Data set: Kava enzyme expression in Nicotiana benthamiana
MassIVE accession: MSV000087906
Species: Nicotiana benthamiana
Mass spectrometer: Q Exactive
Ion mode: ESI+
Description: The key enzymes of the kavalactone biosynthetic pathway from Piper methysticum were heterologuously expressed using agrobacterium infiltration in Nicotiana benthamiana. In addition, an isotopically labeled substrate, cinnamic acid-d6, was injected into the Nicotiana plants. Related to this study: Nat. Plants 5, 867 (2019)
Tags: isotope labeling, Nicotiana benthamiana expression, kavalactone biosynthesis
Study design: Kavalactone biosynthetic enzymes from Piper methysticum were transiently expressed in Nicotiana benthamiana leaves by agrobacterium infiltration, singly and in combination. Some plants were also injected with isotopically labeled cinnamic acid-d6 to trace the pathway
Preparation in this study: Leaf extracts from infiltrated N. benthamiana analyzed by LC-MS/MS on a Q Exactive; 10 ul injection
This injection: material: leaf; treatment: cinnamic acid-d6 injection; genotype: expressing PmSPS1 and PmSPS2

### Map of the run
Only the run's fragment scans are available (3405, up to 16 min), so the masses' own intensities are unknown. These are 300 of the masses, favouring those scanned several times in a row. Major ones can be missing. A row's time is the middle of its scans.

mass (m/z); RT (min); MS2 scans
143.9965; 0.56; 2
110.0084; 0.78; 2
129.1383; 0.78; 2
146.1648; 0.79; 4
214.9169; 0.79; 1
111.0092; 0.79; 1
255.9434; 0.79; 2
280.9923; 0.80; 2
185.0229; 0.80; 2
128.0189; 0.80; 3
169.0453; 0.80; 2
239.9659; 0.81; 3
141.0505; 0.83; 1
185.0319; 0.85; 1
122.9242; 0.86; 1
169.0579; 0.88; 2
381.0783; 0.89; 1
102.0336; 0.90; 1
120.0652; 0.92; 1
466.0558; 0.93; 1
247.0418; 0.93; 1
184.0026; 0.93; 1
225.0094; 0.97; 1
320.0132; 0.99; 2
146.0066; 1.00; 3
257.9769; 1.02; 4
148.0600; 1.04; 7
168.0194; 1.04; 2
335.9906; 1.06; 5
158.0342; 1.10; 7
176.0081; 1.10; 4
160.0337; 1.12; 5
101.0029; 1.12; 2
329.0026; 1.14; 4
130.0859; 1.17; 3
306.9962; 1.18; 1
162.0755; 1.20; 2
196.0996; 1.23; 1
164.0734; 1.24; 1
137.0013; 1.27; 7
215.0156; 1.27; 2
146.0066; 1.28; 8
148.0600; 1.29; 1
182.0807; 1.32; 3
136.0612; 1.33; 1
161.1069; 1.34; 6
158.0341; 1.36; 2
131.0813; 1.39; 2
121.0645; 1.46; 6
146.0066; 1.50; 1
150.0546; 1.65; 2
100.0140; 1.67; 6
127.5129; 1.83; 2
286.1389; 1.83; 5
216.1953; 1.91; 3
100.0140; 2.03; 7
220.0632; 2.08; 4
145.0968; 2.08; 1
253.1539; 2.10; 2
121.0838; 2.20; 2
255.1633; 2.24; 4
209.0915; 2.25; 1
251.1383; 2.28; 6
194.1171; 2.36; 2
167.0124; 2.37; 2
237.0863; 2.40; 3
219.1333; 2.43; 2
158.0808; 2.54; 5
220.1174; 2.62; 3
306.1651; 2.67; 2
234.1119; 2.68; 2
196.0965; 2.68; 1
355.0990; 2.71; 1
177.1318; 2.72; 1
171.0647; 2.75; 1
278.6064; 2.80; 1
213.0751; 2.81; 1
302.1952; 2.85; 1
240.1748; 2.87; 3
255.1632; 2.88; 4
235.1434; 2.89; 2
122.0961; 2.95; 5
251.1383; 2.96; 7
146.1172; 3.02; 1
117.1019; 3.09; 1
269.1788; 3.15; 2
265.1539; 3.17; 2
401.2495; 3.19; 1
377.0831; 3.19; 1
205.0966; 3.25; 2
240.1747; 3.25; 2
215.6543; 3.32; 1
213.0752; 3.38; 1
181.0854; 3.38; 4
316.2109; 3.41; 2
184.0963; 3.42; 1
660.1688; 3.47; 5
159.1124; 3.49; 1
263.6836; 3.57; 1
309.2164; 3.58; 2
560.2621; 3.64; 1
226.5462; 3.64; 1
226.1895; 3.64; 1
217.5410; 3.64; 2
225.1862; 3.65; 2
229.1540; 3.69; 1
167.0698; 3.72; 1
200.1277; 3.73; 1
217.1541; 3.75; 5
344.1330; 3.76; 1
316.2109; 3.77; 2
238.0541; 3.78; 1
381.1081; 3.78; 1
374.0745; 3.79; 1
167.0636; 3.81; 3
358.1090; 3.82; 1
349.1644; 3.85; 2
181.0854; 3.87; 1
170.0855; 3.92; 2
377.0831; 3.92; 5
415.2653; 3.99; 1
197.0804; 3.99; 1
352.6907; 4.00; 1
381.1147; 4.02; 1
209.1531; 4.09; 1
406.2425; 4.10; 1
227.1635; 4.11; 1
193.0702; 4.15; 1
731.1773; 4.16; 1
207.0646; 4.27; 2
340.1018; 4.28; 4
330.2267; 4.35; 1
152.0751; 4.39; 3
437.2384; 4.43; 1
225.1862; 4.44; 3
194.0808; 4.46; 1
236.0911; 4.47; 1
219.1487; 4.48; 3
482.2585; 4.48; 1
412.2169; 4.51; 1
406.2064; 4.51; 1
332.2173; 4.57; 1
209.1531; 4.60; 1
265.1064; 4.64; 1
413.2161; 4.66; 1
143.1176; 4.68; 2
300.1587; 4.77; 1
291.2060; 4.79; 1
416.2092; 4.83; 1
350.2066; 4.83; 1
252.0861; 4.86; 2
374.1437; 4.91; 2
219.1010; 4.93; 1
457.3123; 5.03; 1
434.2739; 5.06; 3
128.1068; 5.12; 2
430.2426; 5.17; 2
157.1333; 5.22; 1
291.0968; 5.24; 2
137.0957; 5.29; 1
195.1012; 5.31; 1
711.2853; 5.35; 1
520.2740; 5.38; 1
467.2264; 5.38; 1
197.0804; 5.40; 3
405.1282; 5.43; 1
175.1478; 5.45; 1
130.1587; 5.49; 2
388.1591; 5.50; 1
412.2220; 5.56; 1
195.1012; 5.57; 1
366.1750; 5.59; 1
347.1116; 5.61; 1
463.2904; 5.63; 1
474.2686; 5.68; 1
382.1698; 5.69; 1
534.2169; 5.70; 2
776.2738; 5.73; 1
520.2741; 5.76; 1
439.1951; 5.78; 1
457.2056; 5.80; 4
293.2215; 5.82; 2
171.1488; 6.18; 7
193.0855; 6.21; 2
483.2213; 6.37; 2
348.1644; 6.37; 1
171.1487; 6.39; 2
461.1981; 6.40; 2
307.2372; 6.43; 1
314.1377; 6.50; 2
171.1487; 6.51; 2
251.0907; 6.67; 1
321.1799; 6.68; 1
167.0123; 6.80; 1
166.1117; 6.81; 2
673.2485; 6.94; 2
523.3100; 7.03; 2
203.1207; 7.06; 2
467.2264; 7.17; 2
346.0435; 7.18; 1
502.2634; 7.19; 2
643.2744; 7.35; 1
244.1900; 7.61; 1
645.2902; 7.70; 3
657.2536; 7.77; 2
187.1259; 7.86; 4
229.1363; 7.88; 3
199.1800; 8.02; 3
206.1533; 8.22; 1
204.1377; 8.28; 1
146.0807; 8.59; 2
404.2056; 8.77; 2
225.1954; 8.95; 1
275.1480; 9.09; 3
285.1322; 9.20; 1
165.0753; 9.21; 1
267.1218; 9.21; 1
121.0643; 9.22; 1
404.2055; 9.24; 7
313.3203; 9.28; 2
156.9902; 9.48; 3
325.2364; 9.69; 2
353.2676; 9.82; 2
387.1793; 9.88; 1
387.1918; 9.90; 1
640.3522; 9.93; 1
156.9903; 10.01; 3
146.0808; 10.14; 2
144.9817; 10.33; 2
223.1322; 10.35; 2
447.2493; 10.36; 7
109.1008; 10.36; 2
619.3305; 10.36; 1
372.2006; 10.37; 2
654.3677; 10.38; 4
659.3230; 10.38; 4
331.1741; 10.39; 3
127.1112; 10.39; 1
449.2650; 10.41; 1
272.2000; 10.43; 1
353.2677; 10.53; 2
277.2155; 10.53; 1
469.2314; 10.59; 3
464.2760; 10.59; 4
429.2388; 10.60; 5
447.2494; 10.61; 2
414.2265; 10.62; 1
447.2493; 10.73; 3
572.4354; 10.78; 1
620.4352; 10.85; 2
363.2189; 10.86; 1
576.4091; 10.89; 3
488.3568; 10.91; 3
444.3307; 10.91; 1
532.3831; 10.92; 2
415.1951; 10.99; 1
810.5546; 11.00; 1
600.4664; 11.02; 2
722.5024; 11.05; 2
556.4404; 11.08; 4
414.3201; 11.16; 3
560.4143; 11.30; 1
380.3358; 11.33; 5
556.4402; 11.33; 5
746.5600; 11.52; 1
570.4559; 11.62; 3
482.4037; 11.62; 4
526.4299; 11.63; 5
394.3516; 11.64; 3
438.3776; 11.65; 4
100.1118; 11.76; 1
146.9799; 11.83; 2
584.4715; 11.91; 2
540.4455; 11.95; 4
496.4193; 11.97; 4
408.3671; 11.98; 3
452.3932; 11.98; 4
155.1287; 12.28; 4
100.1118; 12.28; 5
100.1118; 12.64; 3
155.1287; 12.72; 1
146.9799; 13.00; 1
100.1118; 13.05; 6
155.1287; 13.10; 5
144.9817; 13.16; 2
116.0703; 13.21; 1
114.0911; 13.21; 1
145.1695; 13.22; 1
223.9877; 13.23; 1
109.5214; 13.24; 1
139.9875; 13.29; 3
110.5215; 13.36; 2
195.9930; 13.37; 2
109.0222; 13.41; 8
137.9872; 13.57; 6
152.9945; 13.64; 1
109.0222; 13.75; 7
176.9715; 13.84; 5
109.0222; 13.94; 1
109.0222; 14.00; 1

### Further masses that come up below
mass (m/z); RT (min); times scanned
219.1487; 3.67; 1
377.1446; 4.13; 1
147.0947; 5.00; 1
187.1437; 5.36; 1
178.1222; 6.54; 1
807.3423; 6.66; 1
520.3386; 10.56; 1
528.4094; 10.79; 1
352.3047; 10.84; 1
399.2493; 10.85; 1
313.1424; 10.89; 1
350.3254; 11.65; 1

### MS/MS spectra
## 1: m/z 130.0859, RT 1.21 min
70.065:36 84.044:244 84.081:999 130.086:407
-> [M+H]+ of C6H11NO2; best candidate, uncertain: Pipecolic acid, O=C(O)C1CCCCN1. (p = 0.70).
Peak formulas, by exact mass: 130.086: precursor | 84.081: C5H10N+ (loss of CH2O2) | 84.044: C4H6NO+ (loss of C2H6O)
Candidates for C6H11NO2 [M+H]+, with the chance of each: Pipecolic acid, O=C(O)C1CCCCN1, p=0.70 | something else, p=0.30

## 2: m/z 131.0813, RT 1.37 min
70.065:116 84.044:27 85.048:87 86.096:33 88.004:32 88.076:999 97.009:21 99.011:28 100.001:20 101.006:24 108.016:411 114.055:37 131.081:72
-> Likely morpholine-4-carboxamide, NC(=O)N1CCOCC1 (C5H10N2O2, [M+H]+). (p = 0.71).
Peak formulas, by exact mass: 131.081: precursor | 88.076: C4H10NO+ (loss of HNCO) | 70.065: C4H8N+ (loss of CH3NO2)
Candidates for C5H10N2O2 [M+H]+, with the chance of each: morpholine-4-carboxamide, NC(=O)N1CCOCC1, p=0.71 | 4-(hydroxymethyl)-5-methylimidazolidin-2-one, CC1NC(=O)NC1CO, p=0.03 | something else, p=0.26

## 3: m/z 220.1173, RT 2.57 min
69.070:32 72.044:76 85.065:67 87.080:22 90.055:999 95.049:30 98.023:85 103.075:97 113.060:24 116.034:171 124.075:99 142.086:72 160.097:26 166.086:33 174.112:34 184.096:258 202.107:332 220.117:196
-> [M+H]+, C9H17NO5, CC(C)(CO)C(O)C(=O)NCCC(=O)O, pantothenic acid [level 2].
Peak formulas, by exact mass: 220.117: precursor | 202.107: C9H16NO4+ (loss of H2O) | 184.096: C9H14NO3+ (loss of 2 H2O) | 174.112: C8H16NO3+ (loss of CH2O2) | 166.086: C9H12NO2+ (loss of 3 H2O) | 160.097: C7H14NO3+ (piece *CNC(=O)C(O)C(C)(C)CO) | 142.086: C7H12NO2+ (loss of C2H6O3) | 124.075: C7H10NO+ | 116.034: C4H6NO3+ (piece *C(=O)NCCC(=O)O) | 113.060: C6H9O2+ | 103.075: C5H11O2+ (piece *C(O)C(C)(C)CO) | 98.023: C4H4NO2+ | 95.049: C6H7O+ | 90.055: C3H8NO2+ | 87.080: C5H11O+ | 85.065: C5H9O+ | 72.044: C3H6NO+ | 69.070: C5H9+

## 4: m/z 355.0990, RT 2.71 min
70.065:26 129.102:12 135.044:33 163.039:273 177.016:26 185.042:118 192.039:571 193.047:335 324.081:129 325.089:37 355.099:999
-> Tentatively Leonuriside A, COc1cc(O)cc(OC)c1OC1OC(CO)C(O)C(O)C1O or a related isomer (C14H20O9, [M+Na]+). (p = 0.52).
Peak formulas, by exact mass: 355.099: precursor | 325.089: C13H18NaO8+ (loss of CH2O) | 324.081: C13H17NaO8+• | 193.047: C8H10NaO4+ | 192.039: C8H9NaO4+• | 185.042: C6H10NaO5+ | 177.016: C7H6NaO4+ | 163.039: C9H7O3+ | 135.044: C8H7O2+
Candidates for C14H20O9 [M+Na]+, with the chance of each: Leonuriside A, COc1cc(O)cc(OC)c1OC1OC(CO)C(O)C(O)C1O, p=0.32 | Koaburaside, COc1cc(OC2OC(CO)C(O)C(O)C2O)cc(OC)c1O, p=0.16 | something else, p=0.52

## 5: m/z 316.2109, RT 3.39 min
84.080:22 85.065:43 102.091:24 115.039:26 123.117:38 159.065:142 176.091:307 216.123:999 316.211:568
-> [M+H]+ of C16H29NO5; best candidate, uncertain: COC(=O)CCC(=O)OCCN1C(C)(C)CC(O)CC1(C)C. (p = 0.66).
Peak formulas, by exact mass: 316.211: precursor | 216.123: C10H18NO4+ | 176.091: C7H14NO4+ | 159.065: C7H11O4+ | 85.065: C5H9O+
Candidates for C16H29NO5 [M+H]+, with the chance of each: COC(=O)CCC(=O)OCCN1C(C)(C)CC(O)CC1(C)C, p=0.66 | C=C(CC(=O)OC)OOCCN1C(C)(C)CC(O)CC1(C)C, p=0.06 | COC(=O)CCC(=O)OCCN1C(C)(C)CCC(O)C1(C)C, p=0.03 | something else, p=0.25

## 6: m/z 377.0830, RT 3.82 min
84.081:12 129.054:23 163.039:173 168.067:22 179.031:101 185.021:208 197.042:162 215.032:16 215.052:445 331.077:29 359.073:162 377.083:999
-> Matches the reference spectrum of Chlorogenic Acid. Formula C16H18O9, ion [M+Na]+, structure C1C(OC(=O)C=Cc2ccc(O)c(O)c2)C(O)C(O)CC1(O)C(=O)O. A positional isomer or stereoisomer could give the same spectrum.
Peak formulas, by exact mass: 377.083: precursor | 359.073: C16H16NaO8+ (loss of H2O) | 215.052: C7H12NaO6+ | 197.042: C7H10NaO5+ | 185.021: C9H6NaO3+ | 179.031: C7H8NaO4+ | 163.039: C9H7O3+ caffeoyl acylium

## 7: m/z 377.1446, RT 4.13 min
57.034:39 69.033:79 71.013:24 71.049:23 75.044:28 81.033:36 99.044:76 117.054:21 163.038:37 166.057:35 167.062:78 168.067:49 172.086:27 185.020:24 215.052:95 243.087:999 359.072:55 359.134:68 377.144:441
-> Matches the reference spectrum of Riboflavin. Formula C17H20N4O6, ion [M+H]+, structure Cc1cc2nc3c(=O)[nH]c(=O)nc-3n(CC(O)C(O)C(O)CO)c2cc1C.
Peak formulas, by exact mass: 377.144: precursor | 359.134: C17H19N4O5+ (loss of H2O) | 243.087: C12H11N4O2+ (piece *n1c2nc(=O)[nH]c(=O)c-2nc2cc(C)c(C)cc21) | 172.086: C10H10N3+ | 117.054: C5H9O3+ | 99.044: C5H7O2+ | 81.033: C5H5O+ | 75.044: C3H7O2+ | 71.049: C4H7O+ | 71.013: C3H3O2+ | 69.033: C4H5O+ | 57.034: C3H5O+

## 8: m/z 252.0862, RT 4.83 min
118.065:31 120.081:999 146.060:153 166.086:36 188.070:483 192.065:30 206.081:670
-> Likely n-carboxyacetyl-d-phenylalanine, O=C(O)CC(=O)NC(Cc1ccccc1)C(=O)O (C12H13NO5, [M+H]+). (p = 0.75). Class: Carboxylic acids and derivatives.
Peak formulas, by exact mass: 206.081: C11H12NO3+ (loss of CH2O2) | 188.070: C11H10NO2+ (loss of CH2O2 + H2O) | 146.060: C9H8NO+ | 120.081: C8H10N+ phenylalanine immonium
Candidates for C12H13NO5 [M+H]+, with the chance of each: n-carboxyacetyl-d-phenylalanine, O=C(O)CC(=O)NC(Cc1ccccc1)C(=O)O, p=0.75 | something else, p=0.25

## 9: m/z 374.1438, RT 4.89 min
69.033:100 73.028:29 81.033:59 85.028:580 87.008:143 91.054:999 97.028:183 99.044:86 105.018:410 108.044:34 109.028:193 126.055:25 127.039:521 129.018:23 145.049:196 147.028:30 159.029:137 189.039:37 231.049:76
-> Tentatively O=C(O)CC(=O)OCC1OC(OCc2ccccc2)C(O)C(O)C1O or a related isomer (C16H20O9, [M+NH4]+). (p = 0.56).
Peak formulas, by exact mass: 231.049: C9H11O7+ | 159.029: C6H7O5+ | 145.049: C6H9O4+ | 127.039: C6H7O3+ | 109.028: C6H5O2+ | 105.018: C3H5O4+ | 99.044: C5H7O2+ | 97.028: C5H5O2+ | 91.054: C7H7+ | 87.008: C3H3O3+ | 85.028: C4H5O2+ | 81.033: C5H5O+ | 69.033: C4H5O+

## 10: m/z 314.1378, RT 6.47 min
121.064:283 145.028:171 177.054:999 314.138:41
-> [M+H]+ of feruloyltyramine (C18H19NO4); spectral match. COc1cc(C=CC(=O)NCCc2ccc(O)cc2)ccc1O.
Peak formulas, by exact mass: 314.138: precursor | 177.054: C10H9O3+ feruloyl acylium | 145.028: C9H5O2+ | 121.064: C8H9O+ (piece *CCc1ccc(O)cc1)

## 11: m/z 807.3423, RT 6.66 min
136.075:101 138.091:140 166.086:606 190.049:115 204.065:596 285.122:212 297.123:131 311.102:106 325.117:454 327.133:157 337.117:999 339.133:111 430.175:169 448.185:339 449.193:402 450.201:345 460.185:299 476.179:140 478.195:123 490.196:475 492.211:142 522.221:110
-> Tentatively C=CC1=C(C)C(Cc2[nH]c(C3c4[nH]c(Cc5[nH]c(C=O)c(C)c5CCOC5OC(CO)C(O)C(O)C5O)c(C)c4C(=O)C3C(=O)OC)c(CCC(=O)O)c2C)NC1=O or a related isomer (C41H50N4O13, [M+H]+). (p = 0.55).
Peak formulas, by exact mass: 522.221: C28H32N3O7+ | 492.211: C27H30N3O6+ | 490.196: C27H28N3O6+ | 478.195: C26H28N3O6+ | 476.179: C26H26N3O6+ | 460.185: C26H26N3O5+ | 450.201: C25H28N3O5+ | 449.193: C25H27N3O5+• | 448.185: C25H26N3O5+ | 430.175: C25H24N3O4+ | 339.133: C19H19N2O4+ | 337.117: C19H17N2O4+ | 327.133: C18H19N2O4+ | 325.117: C18H17N2O4+ | 311.102: C17H15N2O4+ | 297.123: C17H17N2O3+ | 285.122: C16H17N2O3+ | 204.065: C11H10NO3+ | 190.049: C10H8NO3+ | 166.086: C9H12NO2+ | 138.091: C8H12NO+ | 136.075: C8H10NO+

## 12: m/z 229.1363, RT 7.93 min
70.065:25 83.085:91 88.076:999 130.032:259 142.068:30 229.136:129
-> Likely N-cyclohexylmorpholine-4-carbothioamide, S=C(NC1CCCCC1)N1CCOCC1 (C11H20N2OS, [M+H]+). (p = 0.74).
Peak formulas, by exact mass: 229.136: precursor | 130.032: C5H8NOS+ (piece *C(=S)N1CCOCC1) | 88.076: C4H10NO+ (piece *N1CCOCC1) | 83.085: C6H11+ (piece *C1CCCCC1)
Candidates for C11H20N2OS [M+H]+, with the chance of each: N-cyclohexylmorpholine-4-carbothioamide, S=C(NC1CCCCC1)N1CCOCC1, p=0.74 | something else, p=0.26

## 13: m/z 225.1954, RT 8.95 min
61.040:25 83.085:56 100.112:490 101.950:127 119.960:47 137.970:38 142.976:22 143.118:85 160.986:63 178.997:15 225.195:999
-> Likely Dicyclohexylurea, O=C(NC1CCCCC1)NC1CCCCC1 (C13H24N2O, [M+H]+). This scan alone may not settle the call. (p = 0.79).
Peak formulas, by exact mass: 225.195: precursor | 143.118: C7H15N2O+ (piece *NC(=O)NC1CCCCC1) | 100.112: C6H14N+ (piece *NC1CCCCC1) | 83.085: C6H11+ (piece *C1CCCCC1)
Candidates for C13H24N2O [M+H]+, with the chance of each: Dicyclohexylurea, O=C(NC1CCCCC1)NC1CCCCC1, p=0.79 | something else, p=0.21

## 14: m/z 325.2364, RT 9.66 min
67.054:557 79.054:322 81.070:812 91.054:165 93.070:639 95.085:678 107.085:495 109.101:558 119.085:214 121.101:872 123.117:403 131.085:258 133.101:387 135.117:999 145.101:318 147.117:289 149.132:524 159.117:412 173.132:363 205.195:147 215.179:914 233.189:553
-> Likely the lipid MG 16:3 (C19H32O4, [M+H]+). (p = 0.87).
Peak formulas, by exact mass: 233.189: C16H25O+ (loss of C3H8O3) | 215.179: C16H23+ | 205.195: C15H25+ | 173.132: C13H17+ | 159.117: C12H15+ | 149.132: C11H17+ | 147.117: C11H15+ | 145.101: C11H13+ | 135.117: C10H15+ | 133.101: C10H13+ | 131.085: C10H11+ | 123.117: C9H15+ | 121.101: C9H13+ | 119.085: C9H11+ | 109.101: C8H13+ | 107.085: C8H11+ | 95.085: C7H11+ | 93.070: C7H9+ | 91.054: C7H7+ | 81.070: C6H9+ | 79.054: C6H7+ | 67.054: C5H7+

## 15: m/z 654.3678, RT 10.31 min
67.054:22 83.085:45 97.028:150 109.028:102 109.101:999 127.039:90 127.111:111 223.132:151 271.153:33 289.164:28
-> Tentatively CCC(C)CCCC(=O)OC1C(OC2(CO)OC(COC(C)=O)C(O)C2O)OC(CO)C(O)C1OC(=O)CCCC(C)CC or a related isomer (C30H52O14, [M+NH4]+). (p = 0.52).
Peak formulas, by exact mass: 223.132: C13H19O3+ | 127.111: C8H15O+ | 127.039: C6H7O3+ | 109.101: C8H13+ | 109.028: C6H5O2+ | 97.028: C5H5O2+ | 83.085: C6H11+
Candidates for C30H52O14 [M+NH4]+, with the chance of each: CCC(C)CCCC(=O)OC1C(OC2(CO)OC(COC(C)=O)C(O)C2O)OC(CO)C(O)C1OC(=O)CCCC(C)CC, p=0.13 | something else, p=0.87

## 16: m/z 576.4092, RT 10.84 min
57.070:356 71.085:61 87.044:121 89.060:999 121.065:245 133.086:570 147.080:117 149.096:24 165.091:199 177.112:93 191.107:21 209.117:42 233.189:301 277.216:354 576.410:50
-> [M+NH4]+ of C30H54O9; best candidate, uncertain: Anapoe-X-114, CC(C)(C)CC(C)(C)c1ccc(OCCOCCOCCOCCOCCOCCOCCOCCO)cc1. (p = 0.53).
Peak formulas, by exact mass: 576.410: precursor | 277.216: C18H29O2+ | 233.189: C16H25O+ | 209.117: C12H17O3+ | 177.112: C8H17O4+ | 165.091: C10H13O2+ | 147.080: C10H11O+ | 133.086: C6H13O3+ | 121.065: C8H9O+ | 89.060: C4H9O2+ | 87.044: C4H7O2+ | 71.085: C5H11+ | 57.070: C4H9+
Candidates for C30H54O9 [M+NH4]+, with the chance of each: Anapoe-X-114, CC(C)(C)CC(C)(C)c1ccc(OCCOCCOCCOCCOCCOCCOCCOCCO)cc1, p=0.53 | CCCCCCCCc1ccc(OCCOCCOCCOCCOCCOCCOCCOCCO)cc1, p=0.11 | something else, p=0.36

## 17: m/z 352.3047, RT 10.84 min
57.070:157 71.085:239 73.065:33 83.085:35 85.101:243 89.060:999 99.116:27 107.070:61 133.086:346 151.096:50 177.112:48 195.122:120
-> Tentatively 2-[2-[2-(2-decoxyethoxy)ethoxy]ethoxy]ethanol, CCCCCCCCCCOCCOCCOCCOCCO or a related isomer (C18H38O5, [M+NH4]+). (p = 0.58). Class: Organooxygen compounds.
Peak formulas, by exact mass: 195.122: C8H19O5+ | 151.096: C6H15O4+ | 107.070: C4H11O3+ | 85.101: C6H13+ | 71.085: C5H11+ | 57.070: C4H9+

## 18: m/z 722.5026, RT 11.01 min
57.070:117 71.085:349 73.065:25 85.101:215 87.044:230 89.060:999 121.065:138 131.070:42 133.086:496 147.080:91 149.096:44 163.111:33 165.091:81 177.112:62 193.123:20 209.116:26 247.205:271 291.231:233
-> Tentatively CCCCCCCCCc1ccc(OCCOCCOCCOCCOCCOCCOCCOCCOCCOCCOCCO)cc1 or a related isomer (C37H68O12, [M+NH4]+). (p = 0.53).
Peak formulas, by exact mass: 291.231: C19H31O2+ | 247.205: C17H27O+ | 177.112: C8H17O4+ | 165.091: C10H13O2+ | 149.096: C10H13O+ | 147.080: C10H11O+ | 133.086: C6H13O3+ | 131.070: C6H11O3+ | 121.065: C8H9O+ | 89.060: C4H9O2+ | 87.044: C4H7O2+ | 85.101: C6H13+ | 71.085: C5H11+ | 57.070: C4H9+
Candidates for C37H68O12 [M+NH4]+, with the chance of each: CCCCCCCCCc1ccc(OCCOCCOCCOCCOCCOCCOCCOCCOCCOCCOCCO)cc1, p=0.37 | CCCCCCC(C)(C)c1ccc(OCCOCCOCCOCCOCCOCCOCCOCCOCCOCCOCCO)cc1, p=0.11 | CCC(C)CCC(CC)c1ccc(OCCOCCOCCOCCOCCOCCOCCOCCOCCOCCOCCO)cc1, p=0.06 | something else, p=0.46

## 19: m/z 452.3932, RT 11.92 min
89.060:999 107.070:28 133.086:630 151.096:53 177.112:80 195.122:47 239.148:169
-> Likely CCCCCCCCCCCCCCOCCOCCOCCOCCOCCO or a close isomer (C24H50O6, [M+NH4]+). (p = 0.74).
Peak formulas, by exact mass: 239.148: C10H23O6+ | 195.122: C8H19O5+ | 151.096: C6H15O4+

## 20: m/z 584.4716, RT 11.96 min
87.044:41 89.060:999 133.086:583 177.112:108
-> Tentatively CCCCCCCCCCCCCCOCCOCCOCCOCCOCCOCCOCCOCCO or a related isomer (C30H62O9, [M+NH4]+). (p = 0.60).
Peak formulas, by exact mass: 177.112: C8H17O4+ | 133.086: C6H13O3+ | 89.060: C4H9O2+ | 87.044: C4H7O2+

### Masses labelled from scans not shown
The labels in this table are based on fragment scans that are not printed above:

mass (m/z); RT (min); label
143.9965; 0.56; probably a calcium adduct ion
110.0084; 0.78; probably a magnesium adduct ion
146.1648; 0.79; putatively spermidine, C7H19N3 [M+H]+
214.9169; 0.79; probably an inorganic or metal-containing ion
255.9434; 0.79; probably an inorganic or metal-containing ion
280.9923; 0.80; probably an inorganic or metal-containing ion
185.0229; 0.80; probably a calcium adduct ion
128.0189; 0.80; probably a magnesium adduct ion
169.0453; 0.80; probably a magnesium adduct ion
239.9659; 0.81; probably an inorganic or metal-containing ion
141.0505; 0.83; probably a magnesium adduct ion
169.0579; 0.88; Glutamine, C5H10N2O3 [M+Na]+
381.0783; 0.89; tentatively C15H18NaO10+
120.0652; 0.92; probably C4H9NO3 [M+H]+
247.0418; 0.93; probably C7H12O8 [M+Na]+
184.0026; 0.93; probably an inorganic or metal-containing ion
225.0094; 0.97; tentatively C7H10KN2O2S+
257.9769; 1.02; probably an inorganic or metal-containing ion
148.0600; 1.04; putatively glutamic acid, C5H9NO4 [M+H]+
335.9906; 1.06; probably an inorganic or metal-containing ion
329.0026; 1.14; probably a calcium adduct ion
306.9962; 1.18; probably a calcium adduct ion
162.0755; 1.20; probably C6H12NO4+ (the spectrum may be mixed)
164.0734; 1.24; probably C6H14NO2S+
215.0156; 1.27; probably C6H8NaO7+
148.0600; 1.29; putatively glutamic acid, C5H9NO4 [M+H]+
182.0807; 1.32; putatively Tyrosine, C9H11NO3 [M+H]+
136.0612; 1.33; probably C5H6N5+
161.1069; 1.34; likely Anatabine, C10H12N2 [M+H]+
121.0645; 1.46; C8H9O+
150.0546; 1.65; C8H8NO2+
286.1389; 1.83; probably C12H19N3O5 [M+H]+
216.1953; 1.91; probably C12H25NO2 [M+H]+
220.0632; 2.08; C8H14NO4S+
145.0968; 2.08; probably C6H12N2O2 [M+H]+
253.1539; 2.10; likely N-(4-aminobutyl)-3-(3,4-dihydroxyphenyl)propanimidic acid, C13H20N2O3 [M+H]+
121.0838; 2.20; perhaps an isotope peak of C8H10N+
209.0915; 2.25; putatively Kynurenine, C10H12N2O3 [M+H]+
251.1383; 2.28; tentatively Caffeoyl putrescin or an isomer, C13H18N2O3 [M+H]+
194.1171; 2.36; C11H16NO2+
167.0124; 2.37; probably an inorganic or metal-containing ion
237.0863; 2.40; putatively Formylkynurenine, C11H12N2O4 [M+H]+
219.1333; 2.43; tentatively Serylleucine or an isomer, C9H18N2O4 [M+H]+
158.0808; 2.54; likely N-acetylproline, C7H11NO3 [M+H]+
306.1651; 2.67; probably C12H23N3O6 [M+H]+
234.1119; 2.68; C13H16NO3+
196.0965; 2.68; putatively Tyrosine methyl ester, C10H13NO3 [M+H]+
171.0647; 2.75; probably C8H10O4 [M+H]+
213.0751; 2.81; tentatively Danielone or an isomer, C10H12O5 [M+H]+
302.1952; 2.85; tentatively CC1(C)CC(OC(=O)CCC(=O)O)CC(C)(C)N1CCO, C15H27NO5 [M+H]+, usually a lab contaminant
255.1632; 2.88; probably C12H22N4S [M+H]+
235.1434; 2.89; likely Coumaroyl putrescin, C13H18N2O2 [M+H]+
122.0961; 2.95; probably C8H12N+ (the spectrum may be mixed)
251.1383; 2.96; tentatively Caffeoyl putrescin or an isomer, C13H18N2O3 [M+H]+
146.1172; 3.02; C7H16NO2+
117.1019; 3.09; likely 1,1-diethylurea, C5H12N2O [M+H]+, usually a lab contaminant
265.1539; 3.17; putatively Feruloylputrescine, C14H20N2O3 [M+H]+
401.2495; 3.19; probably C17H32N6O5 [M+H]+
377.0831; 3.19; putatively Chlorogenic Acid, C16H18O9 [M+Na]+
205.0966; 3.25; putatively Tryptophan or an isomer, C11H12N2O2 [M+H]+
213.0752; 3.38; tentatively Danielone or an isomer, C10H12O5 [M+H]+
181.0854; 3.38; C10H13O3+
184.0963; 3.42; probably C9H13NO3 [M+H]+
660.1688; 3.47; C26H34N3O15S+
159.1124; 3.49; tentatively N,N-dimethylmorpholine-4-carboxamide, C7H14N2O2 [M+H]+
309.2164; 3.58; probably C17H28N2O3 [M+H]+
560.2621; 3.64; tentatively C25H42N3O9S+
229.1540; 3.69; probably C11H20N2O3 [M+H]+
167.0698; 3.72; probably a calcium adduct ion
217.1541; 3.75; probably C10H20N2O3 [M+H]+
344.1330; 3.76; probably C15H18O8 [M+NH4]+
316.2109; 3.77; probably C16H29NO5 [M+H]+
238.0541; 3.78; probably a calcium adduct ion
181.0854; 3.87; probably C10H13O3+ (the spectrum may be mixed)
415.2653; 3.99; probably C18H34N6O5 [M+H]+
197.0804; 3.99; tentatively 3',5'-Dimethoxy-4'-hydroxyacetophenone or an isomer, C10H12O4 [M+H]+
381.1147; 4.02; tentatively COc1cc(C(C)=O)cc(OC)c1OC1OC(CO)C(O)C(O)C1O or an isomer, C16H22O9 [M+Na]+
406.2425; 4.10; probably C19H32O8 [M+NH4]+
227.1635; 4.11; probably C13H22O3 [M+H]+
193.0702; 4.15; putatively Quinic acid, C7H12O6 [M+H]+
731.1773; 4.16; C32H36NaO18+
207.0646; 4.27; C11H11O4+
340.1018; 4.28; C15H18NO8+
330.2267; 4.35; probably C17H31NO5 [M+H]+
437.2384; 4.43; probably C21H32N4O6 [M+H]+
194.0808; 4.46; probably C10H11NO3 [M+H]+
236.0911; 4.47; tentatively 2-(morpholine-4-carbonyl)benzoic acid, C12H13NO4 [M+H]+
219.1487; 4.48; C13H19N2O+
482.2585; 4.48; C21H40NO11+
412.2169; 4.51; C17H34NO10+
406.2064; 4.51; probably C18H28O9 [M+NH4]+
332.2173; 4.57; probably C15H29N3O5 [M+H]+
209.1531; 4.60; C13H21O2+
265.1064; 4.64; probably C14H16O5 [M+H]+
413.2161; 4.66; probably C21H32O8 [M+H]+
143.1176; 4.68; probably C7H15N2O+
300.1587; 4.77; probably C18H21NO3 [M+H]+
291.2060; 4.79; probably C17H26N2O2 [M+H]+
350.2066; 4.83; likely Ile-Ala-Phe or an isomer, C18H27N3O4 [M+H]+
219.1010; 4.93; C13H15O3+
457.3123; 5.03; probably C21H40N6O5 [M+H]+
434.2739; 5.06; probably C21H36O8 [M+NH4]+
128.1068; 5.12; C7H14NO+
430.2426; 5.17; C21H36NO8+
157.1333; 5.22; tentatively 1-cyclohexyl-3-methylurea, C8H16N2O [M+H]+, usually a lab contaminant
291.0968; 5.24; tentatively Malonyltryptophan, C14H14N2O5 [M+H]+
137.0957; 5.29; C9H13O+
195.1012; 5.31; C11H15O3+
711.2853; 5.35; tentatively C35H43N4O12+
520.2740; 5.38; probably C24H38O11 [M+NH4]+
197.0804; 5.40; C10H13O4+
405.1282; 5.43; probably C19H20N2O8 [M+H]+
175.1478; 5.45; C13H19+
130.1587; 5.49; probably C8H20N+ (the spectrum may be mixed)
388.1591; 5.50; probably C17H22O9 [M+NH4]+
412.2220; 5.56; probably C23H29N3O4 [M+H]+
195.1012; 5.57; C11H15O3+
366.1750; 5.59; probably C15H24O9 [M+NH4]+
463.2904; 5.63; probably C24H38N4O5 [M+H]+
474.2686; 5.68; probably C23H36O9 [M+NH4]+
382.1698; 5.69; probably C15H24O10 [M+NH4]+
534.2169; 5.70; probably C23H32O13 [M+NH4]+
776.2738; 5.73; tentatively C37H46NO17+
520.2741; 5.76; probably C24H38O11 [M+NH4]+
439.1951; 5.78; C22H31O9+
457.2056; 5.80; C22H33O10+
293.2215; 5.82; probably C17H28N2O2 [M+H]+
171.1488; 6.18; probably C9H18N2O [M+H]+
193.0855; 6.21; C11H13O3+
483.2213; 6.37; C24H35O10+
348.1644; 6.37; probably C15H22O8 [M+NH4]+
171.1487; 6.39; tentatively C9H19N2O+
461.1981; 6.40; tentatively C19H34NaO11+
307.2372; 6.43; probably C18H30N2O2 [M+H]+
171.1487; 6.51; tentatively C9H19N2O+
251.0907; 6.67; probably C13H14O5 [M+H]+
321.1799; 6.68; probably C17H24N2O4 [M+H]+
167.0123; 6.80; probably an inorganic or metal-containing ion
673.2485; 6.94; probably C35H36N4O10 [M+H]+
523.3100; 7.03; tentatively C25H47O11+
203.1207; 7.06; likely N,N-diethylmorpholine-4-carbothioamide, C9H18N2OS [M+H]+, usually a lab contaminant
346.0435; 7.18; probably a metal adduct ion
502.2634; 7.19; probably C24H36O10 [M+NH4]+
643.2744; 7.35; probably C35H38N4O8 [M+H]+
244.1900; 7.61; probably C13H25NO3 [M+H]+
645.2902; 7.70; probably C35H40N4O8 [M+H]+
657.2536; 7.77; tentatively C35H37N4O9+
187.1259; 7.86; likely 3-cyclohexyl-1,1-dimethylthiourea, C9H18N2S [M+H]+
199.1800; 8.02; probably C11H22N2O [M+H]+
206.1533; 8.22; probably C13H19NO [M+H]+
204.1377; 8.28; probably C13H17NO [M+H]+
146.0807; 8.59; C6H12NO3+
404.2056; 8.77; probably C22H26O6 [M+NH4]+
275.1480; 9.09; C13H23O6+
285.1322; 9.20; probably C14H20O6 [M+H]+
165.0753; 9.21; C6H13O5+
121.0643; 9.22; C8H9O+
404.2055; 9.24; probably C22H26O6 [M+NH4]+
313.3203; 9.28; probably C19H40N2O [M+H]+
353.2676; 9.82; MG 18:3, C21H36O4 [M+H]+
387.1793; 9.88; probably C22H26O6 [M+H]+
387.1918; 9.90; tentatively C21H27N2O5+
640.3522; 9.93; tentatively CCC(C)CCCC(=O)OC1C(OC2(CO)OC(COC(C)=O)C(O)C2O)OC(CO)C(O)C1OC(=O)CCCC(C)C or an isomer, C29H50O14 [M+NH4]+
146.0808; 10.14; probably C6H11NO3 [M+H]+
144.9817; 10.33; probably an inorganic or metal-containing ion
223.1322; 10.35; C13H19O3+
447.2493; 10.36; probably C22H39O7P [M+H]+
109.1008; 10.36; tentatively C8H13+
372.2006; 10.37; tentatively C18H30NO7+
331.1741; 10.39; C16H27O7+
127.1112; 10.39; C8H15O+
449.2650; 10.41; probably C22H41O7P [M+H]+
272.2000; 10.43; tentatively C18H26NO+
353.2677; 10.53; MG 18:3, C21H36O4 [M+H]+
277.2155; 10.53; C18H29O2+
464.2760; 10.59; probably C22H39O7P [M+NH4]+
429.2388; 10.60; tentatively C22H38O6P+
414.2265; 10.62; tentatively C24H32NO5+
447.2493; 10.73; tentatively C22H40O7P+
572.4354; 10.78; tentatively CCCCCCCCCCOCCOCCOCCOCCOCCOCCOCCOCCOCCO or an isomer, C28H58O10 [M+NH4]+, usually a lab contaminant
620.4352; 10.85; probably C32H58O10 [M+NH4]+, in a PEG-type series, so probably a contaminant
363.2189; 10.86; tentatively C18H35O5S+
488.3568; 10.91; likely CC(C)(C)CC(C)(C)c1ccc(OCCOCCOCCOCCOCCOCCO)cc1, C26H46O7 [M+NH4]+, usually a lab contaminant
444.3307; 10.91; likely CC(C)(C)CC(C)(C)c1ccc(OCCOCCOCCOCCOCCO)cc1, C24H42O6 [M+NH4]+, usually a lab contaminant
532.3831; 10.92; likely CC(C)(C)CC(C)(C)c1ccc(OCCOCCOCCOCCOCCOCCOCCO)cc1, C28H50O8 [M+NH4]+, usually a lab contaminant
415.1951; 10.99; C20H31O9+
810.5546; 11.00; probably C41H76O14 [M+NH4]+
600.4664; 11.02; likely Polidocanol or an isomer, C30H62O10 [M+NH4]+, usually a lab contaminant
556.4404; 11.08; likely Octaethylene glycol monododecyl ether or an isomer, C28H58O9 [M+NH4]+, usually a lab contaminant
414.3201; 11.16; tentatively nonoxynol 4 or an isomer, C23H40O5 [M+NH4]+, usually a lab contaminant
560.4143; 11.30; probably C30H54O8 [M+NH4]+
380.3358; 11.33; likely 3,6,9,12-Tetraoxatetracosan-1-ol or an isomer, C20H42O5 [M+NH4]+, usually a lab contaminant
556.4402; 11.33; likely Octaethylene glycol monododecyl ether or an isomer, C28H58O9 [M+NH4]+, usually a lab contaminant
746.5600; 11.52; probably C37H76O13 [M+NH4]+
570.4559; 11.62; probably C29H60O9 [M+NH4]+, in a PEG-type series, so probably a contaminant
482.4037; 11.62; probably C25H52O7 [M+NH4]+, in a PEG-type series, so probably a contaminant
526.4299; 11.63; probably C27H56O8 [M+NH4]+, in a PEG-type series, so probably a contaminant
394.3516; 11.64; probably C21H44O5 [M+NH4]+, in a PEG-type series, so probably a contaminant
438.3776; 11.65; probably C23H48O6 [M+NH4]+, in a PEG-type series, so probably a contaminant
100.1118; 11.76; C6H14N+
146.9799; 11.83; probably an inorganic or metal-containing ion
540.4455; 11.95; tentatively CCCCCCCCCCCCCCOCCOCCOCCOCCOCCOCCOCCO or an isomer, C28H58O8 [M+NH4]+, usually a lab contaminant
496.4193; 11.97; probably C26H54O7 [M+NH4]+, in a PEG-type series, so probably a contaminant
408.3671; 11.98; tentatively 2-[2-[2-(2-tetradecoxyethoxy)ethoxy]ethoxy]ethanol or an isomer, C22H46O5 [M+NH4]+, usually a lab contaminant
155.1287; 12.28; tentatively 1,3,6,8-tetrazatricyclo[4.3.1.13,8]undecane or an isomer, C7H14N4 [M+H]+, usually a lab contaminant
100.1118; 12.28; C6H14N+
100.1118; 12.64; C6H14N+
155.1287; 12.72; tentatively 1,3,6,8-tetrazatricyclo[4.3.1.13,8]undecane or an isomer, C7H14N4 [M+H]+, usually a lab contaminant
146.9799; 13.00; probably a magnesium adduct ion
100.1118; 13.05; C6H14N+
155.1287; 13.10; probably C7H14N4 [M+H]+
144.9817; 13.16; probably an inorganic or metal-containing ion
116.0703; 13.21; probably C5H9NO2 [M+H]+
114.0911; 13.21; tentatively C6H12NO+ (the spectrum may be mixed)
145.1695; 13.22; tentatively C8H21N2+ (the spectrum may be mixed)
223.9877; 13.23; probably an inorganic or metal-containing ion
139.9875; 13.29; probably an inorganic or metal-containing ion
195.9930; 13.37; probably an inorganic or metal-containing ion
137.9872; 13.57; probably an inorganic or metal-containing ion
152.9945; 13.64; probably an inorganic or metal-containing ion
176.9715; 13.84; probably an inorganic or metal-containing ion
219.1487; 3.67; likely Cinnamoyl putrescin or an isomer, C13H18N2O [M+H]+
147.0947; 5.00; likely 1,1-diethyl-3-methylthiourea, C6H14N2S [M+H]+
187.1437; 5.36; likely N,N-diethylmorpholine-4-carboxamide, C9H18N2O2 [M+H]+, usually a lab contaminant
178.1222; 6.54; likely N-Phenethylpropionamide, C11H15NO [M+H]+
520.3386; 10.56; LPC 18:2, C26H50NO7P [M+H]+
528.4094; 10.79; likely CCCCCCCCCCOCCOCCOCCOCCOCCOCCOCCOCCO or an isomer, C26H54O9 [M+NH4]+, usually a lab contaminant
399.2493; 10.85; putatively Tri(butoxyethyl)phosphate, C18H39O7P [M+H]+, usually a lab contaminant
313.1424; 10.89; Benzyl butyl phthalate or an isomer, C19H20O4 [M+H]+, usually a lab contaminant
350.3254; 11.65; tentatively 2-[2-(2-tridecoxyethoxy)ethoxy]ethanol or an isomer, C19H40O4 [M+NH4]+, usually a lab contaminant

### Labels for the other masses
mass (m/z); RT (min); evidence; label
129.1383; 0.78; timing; probably [M+H-NH3]+ of the molecule that gives 146.1648 (putatively spermidine)
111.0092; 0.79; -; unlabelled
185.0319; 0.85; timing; probably [M+K]+ of the molecule that gives 169.0579 (Glutamine)
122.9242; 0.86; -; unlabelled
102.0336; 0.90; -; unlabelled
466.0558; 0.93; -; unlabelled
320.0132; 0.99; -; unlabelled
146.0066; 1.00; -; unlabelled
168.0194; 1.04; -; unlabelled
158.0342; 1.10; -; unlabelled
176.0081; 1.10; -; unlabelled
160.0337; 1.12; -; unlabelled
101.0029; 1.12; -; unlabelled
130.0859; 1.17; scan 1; tentatively Pipecolic acid, C6H11NO2 [M+H]+
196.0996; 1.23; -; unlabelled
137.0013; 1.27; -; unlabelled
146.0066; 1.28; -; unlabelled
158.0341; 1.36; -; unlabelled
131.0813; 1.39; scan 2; likely morpholine-4-carboxamide, C5H10N2O2 [M+H]+
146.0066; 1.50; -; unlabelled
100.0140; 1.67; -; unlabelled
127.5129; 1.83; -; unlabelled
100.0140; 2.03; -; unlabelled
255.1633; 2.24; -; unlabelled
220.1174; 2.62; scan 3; putatively pantothenic acid, C9H17NO5 [M+H]+
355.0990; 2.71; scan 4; tentatively Leonuriside A or an isomer, C14H20O9 [M+Na]+
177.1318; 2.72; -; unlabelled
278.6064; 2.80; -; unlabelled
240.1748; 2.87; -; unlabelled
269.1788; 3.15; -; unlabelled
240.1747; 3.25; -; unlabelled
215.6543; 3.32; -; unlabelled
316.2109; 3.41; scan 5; tentatively COC(=O)CCC(=O)OCCN1C(C)(C)CC(O)CC1(C)C, C16H29NO5 [M+H]+, usually a lab contaminant
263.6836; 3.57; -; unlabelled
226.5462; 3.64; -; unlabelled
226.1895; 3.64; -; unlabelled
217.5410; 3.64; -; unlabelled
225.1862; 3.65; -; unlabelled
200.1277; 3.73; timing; probably [M+H-NH3]+ of the molecule that gives 217.1541 (C10H20N2O3)
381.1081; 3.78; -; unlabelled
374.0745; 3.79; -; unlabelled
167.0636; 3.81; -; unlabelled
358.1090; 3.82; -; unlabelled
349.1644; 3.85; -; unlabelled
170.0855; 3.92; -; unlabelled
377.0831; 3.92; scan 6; putatively Chlorogenic Acid, C16H18O9 [M+Na]+
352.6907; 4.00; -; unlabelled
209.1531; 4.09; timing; probably [M+H-H2O]+ of the molecule that gives 227.1635 (C13H22O3)
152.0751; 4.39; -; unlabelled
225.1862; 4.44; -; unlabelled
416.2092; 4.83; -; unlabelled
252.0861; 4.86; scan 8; likely n-carboxyacetyl-d-phenylalanine, C12H13NO5 [M+H]+
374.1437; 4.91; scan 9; tentatively O=C(O)CC(=O)OCC1OC(OCc2ccccc2)C(O)C(O)C1O or an isomer, C16H20O9 [M+NH4]+
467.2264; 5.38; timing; probably [M+H-2H2O]+ of the molecule that gives 520.2740 (C24H38O11)
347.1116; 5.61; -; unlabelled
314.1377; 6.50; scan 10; putatively feruloyltyramine, C18H19NO4 [M+H]+
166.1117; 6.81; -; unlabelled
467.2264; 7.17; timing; probably [M+H-H2O]+ of the molecule that gives 502.2634 (C24H36O10)
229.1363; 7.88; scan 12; likely N-cyclohexylmorpholine-4-carbothioamide, C11H20N2OS [M+H]+, usually a lab contaminant
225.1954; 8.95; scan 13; likely Dicyclohexylurea, C13H24N2O [M+H]+, usually a lab contaminant
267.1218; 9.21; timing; probably [M+H-H2O]+ of the molecule that gives 285.1322 (C14H20O6)
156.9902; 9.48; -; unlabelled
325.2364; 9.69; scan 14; likely MG 16:3, C19H32O4 [M+H]+
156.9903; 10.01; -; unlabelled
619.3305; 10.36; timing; probably [M+H-H2O]+ of the molecule that gives 654.3677 (C30H52O14)
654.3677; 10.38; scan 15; tentatively CCC(C)CCCC(=O)OC1C(OC2(CO)OC(COC(C)=O)C(O)C2O)OC(CO)C(O)C1OC(=O)CCCC(C)CC or an isomer, C30H52O14 [M+NH4]+
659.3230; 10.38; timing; probably [M+Na]+ of the molecule that gives 654.3677 (C30H52O14)
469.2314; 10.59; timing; probably [M+Na]+ of the molecule that gives 464.2760 (C22H39O7P)
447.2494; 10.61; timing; probably [M+H]+ of the molecule that gives 464.2760 (C22H39O7P)
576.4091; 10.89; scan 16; tentatively Anapoe-X-114, C30H54O9 [M+NH4]+, usually a lab contaminant
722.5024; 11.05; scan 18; tentatively CCCCCCCCCc1ccc(OCCOCCOCCOCCOCCOCCOCCOCCOCCOCCOCCO)cc1 or an isomer, C37H68O12 [M+NH4]+, usually a lab contaminant
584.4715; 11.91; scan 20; tentatively CCCCCCCCCCCCCCOCCOCCOCCOCCOCCOCCOCCOCCO or an isomer, C30H62O9 [M+NH4]+, usually a lab contaminant
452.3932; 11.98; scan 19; likely CCCCCCCCCCCCCCOCCOCCOCCOCCOCCO or an isomer, C24H50O6 [M+NH4]+, usually a lab contaminant
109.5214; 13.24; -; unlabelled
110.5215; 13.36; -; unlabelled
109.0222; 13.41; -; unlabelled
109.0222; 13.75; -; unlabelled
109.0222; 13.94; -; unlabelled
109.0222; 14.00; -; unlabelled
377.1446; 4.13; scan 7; putatively Riboflavin, C17H20N4O6 [M+H]+
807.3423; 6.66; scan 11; tentatively C=CC1=C(C)C(Cc2[nH]c(C3c4[nH]c(Cc5[nH]c(C=O)c(C)c5CCOC5OC(CO)C(O)C(O)C5O)c(C)c4C(=O)C3C(=O)OC)c(CCC(=O)O)c2C)NC1=O or an isomer, C41H50N4O13 [M+H]+
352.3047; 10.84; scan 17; tentatively 2-[2-[2-(2-decoxyethoxy)ethoxy]ethoxy]ethanol or an isomer, C18H38O5 [M+NH4]+, usually a lab contaminant

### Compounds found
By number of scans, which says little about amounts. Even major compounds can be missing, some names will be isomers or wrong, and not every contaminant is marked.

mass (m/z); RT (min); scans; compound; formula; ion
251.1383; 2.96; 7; tentatively Caffeoyl putrescin or an isomer; C13H18N2O3; [M+H]+
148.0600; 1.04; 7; putatively glutamic acid; C5H9NO4; [M+H]+
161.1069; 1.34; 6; likely Anatabine; C10H12N2; [M+H]+
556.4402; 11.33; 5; likely Octaethylene glycol monododecyl ether or an isomer, usually a lab contaminant; C28H58O9; [M+NH4]+
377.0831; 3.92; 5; putatively Chlorogenic Acid; C16H18O9; [M+Na]+
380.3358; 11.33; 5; likely 3,6,9,12-Tetraoxatetracosan-1-ol or an isomer, usually a lab contaminant; C20H42O5; [M+NH4]+
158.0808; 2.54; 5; likely N-acetylproline; C7H11NO3; [M+H]+
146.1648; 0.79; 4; putatively spermidine; C7H19N3; [M+H]+
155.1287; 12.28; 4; tentatively 1,3,6,8-tetrazatricyclo[4.3.1.13,8]undecane or an isomer, usually a lab contaminant; C7H14N4; [M+H]+
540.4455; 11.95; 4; tentatively CCCCCCCCCCCCCCOCCOCCOCCOCCOCCOCCOCCO or an isomer, usually a lab contaminant; C28H58O8; [M+NH4]+
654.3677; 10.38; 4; tentatively CCC(C)CCCC(=O)OC1C(OC2(CO)OC(COC(C)=O)C(O)C2O)OC(CO)C(O)C1OC(=O)CCCC(C)CC or an isomer; C30H52O14; [M+NH4]+
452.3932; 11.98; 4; likely CCCCCCCCCCCCCCOCCOCCOCCOCCOCCO or an isomer, usually a lab contaminant; C24H50O6; [M+NH4]+
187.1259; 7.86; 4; likely 3-cyclohexyl-1,1-dimethylthiourea; C9H18N2S; [M+H]+
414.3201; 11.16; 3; tentatively nonoxynol 4 or an isomer, usually a lab contaminant; C23H40O5; [M+NH4]+
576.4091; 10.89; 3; tentatively Anapoe-X-114, usually a lab contaminant; C30H54O9; [M+NH4]+
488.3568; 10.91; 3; likely CC(C)(C)CC(C)(C)c1ccc(OCCOCCOCCOCCOCCOCCO)cc1, usually a lab contaminant; C26H46O7; [M+NH4]+
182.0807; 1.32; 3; putatively Tyrosine; C9H11NO3; [M+H]+
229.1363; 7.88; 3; likely N-cyclohexylmorpholine-4-carbothioamide, usually a lab contaminant; C11H20N2OS; [M+H]+
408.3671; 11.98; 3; tentatively 2-[2-[2-(2-tetradecoxyethoxy)ethoxy]ethoxy]ethanol or an isomer, usually a lab contaminant; C22H46O5; [M+NH4]+
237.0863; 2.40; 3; putatively Formylkynurenine; C11H12N2O4; [M+H]+
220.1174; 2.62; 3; putatively pantothenic acid; C9H17NO5; [M+H]+
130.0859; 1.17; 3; tentatively Pipecolic acid; C6H11NO2; [M+H]+
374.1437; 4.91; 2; tentatively O=C(O)CC(=O)OCC1OC(OCc2ccccc2)C(O)C(O)C1O or an isomer; C16H20O9; [M+NH4]+
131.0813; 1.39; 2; likely morpholine-4-carboxamide; C5H10N2O2; [M+H]+
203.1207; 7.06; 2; likely N,N-diethylmorpholine-4-carbothioamide, usually a lab contaminant; C9H18N2OS; [M+H]+
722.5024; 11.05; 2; tentatively CCCCCCCCCc1ccc(OCCOCCOCCOCCOCCOCCOCCOCCOCCOCCOCCO)cc1 or an isomer, usually a lab contaminant; C37H68O12; [M+NH4]+
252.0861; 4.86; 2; likely n-carboxyacetyl-d-phenylalanine; C12H13NO5; [M+H]+
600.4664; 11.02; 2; likely Polidocanol or an isomer, usually a lab contaminant; C30H62O10; [M+NH4]+
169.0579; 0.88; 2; Glutamine; C5H10N2O3; [M+Na]+
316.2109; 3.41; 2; tentatively COC(=O)CCC(=O)OCCN1C(C)(C)CC(O)CC1(C)C, usually a lab contaminant; C16H29NO5; [M+H]+
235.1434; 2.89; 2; likely Coumaroyl putrescin; C13H18N2O2; [M+H]+
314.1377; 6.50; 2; putatively feruloyltyramine; C18H19NO4; [M+H]+
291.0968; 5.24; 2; tentatively Malonyltryptophan; C14H14N2O5; [M+H]+
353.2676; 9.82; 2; MG 18:3; C21H36O4; [M+H]+
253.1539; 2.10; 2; likely N-(4-aminobutyl)-3-(3,4-dihydroxyphenyl)propanimidic acid; C13H20N2O3; [M+H]+
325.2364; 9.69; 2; likely MG 16:3; C19H32O4; [M+H]+
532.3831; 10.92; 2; likely CC(C)(C)CC(C)(C)c1ccc(OCCOCCOCCOCCOCCOCCOCCO)cc1, usually a lab contaminant; C28H50O8; [M+NH4]+
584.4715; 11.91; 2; tentatively CCCCCCCCCCCCCCOCCOCCOCCOCCOCCOCCOCCOCCO or an isomer, usually a lab contaminant; C30H62O9; [M+NH4]+
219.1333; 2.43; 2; tentatively Serylleucine or an isomer; C9H18N2O4; [M+H]+
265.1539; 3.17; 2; putatively Feruloylputrescine; C14H20N2O3; [M+H]+
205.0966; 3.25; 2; putatively Tryptophan or an isomer; C11H12N2O2; [M+H]+
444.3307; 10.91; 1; likely CC(C)(C)CC(C)(C)c1ccc(OCCOCCOCCOCCOCCO)cc1, usually a lab contaminant; C24H42O6; [M+NH4]+
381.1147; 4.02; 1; tentatively COc1cc(C(C)=O)cc(OC)c1OC1OC(CO)C(O)C(O)C1O or an isomer; C16H22O9; [M+Na]+
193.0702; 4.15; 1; putatively Quinic acid; C7H12O6; [M+H]+
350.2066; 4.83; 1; likely Ile-Ala-Phe or an isomer; C18H27N3O4; [M+H]+
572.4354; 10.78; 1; tentatively CCCCCCCCCCOCCOCCOCCOCCOCCOCCOCCOCCOCCO or an isomer, usually a lab contaminant; C28H58O10; [M+NH4]+
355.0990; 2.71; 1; tentatively Leonuriside A or an isomer; C14H20O9; [M+Na]+
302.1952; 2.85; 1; tentatively CC1(C)CC(OC(=O)CCC(=O)O)CC(C)(C)N1CCO, usually a lab contaminant; C15H27NO5; [M+H]+
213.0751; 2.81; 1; tentatively Danielone or an isomer; C10H12O5; [M+H]+
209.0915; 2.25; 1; putatively Kynurenine; C10H12N2O3; [M+H]+
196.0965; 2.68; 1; putatively Tyrosine methyl ester; C10H13NO3; [M+H]+
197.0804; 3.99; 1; tentatively 3',5'-Dimethoxy-4'-hydroxyacetophenone or an isomer; C10H12O4; [M+H]+
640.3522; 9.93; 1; tentatively CCC(C)CCCC(=O)OC1C(OC2(CO)OC(COC(C)=O)C(O)C2O)OC(CO)C(O)C1OC(=O)CCCC(C)C or an isomer; C29H50O14; [M+NH4]+
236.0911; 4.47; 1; tentatively 2-(morpholine-4-carbonyl)benzoic acid; C12H13NO4; [M+H]+
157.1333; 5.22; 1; tentatively 1-cyclohexyl-3-methylurea, usually a lab contaminant; C8H16N2O; [M+H]+
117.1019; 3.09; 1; likely 1,1-diethylurea, usually a lab contaminant; C5H12N2O; [M+H]+
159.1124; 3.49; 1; tentatively N,N-dimethylmorpholine-4-carboxamide; C7H14N2O2; [M+H]+
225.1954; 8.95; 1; likely Dicyclohexylurea, usually a lab contaminant; C13H24N2O; [M+H]+
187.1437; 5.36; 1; likely N,N-diethylmorpholine-4-carboxamide, usually a lab contaminant; C9H18N2O2; [M+H]+
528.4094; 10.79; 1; likely CCCCCCCCCCOCCOCCOCCOCCOCCOCCOCCOCCO or an isomer, usually a lab contaminant; C26H54O9; [M+NH4]+
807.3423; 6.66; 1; tentatively C=CC1=C(C)C(Cc2[nH]c(C3c4[nH]c(Cc5[nH]c(C=O)c(C)c5CCOC5OC(CO)C(O)C(O)C5O)c(C)c4C(=O)C3C(=O)OC)c(CCC(=O)O)c2C)NC1=O or an isomer; C41H50N4O13; [M+H]+
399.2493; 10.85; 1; putatively Tri(butoxyethyl)phosphate, usually a lab contaminant; C18H39O7P; [M+H]+
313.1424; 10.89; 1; Benzyl butyl phthalate or an isomer, usually a lab contaminant; C19H20O4; [M+H]+
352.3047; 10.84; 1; tentatively 2-[2-[2-(2-decoxyethoxy)ethoxy]ethoxy]ethanol or an isomer, usually a lab contaminant; C18H38O5; [M+NH4]+
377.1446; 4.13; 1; putatively Riboflavin; C17H20N4O6; [M+H]+
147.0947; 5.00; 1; likely 1,1-diethyl-3-methylthiourea; C6H14N2S; [M+H]+
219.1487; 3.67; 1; likely Cinnamoyl putrescin or an isomer; C13H18N2O; [M+H]+
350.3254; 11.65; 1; tentatively 2-[2-(2-tridecoxyethoxy)ethoxy]ethanol or an isomer, usually a lab contaminant; C19H40O4; [M+NH4]+
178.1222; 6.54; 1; likely N-Phenethylpropionamide; C11H15NO; [M+H]+
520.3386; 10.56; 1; LPC 18:2; C26H50NO7P; [M+H]+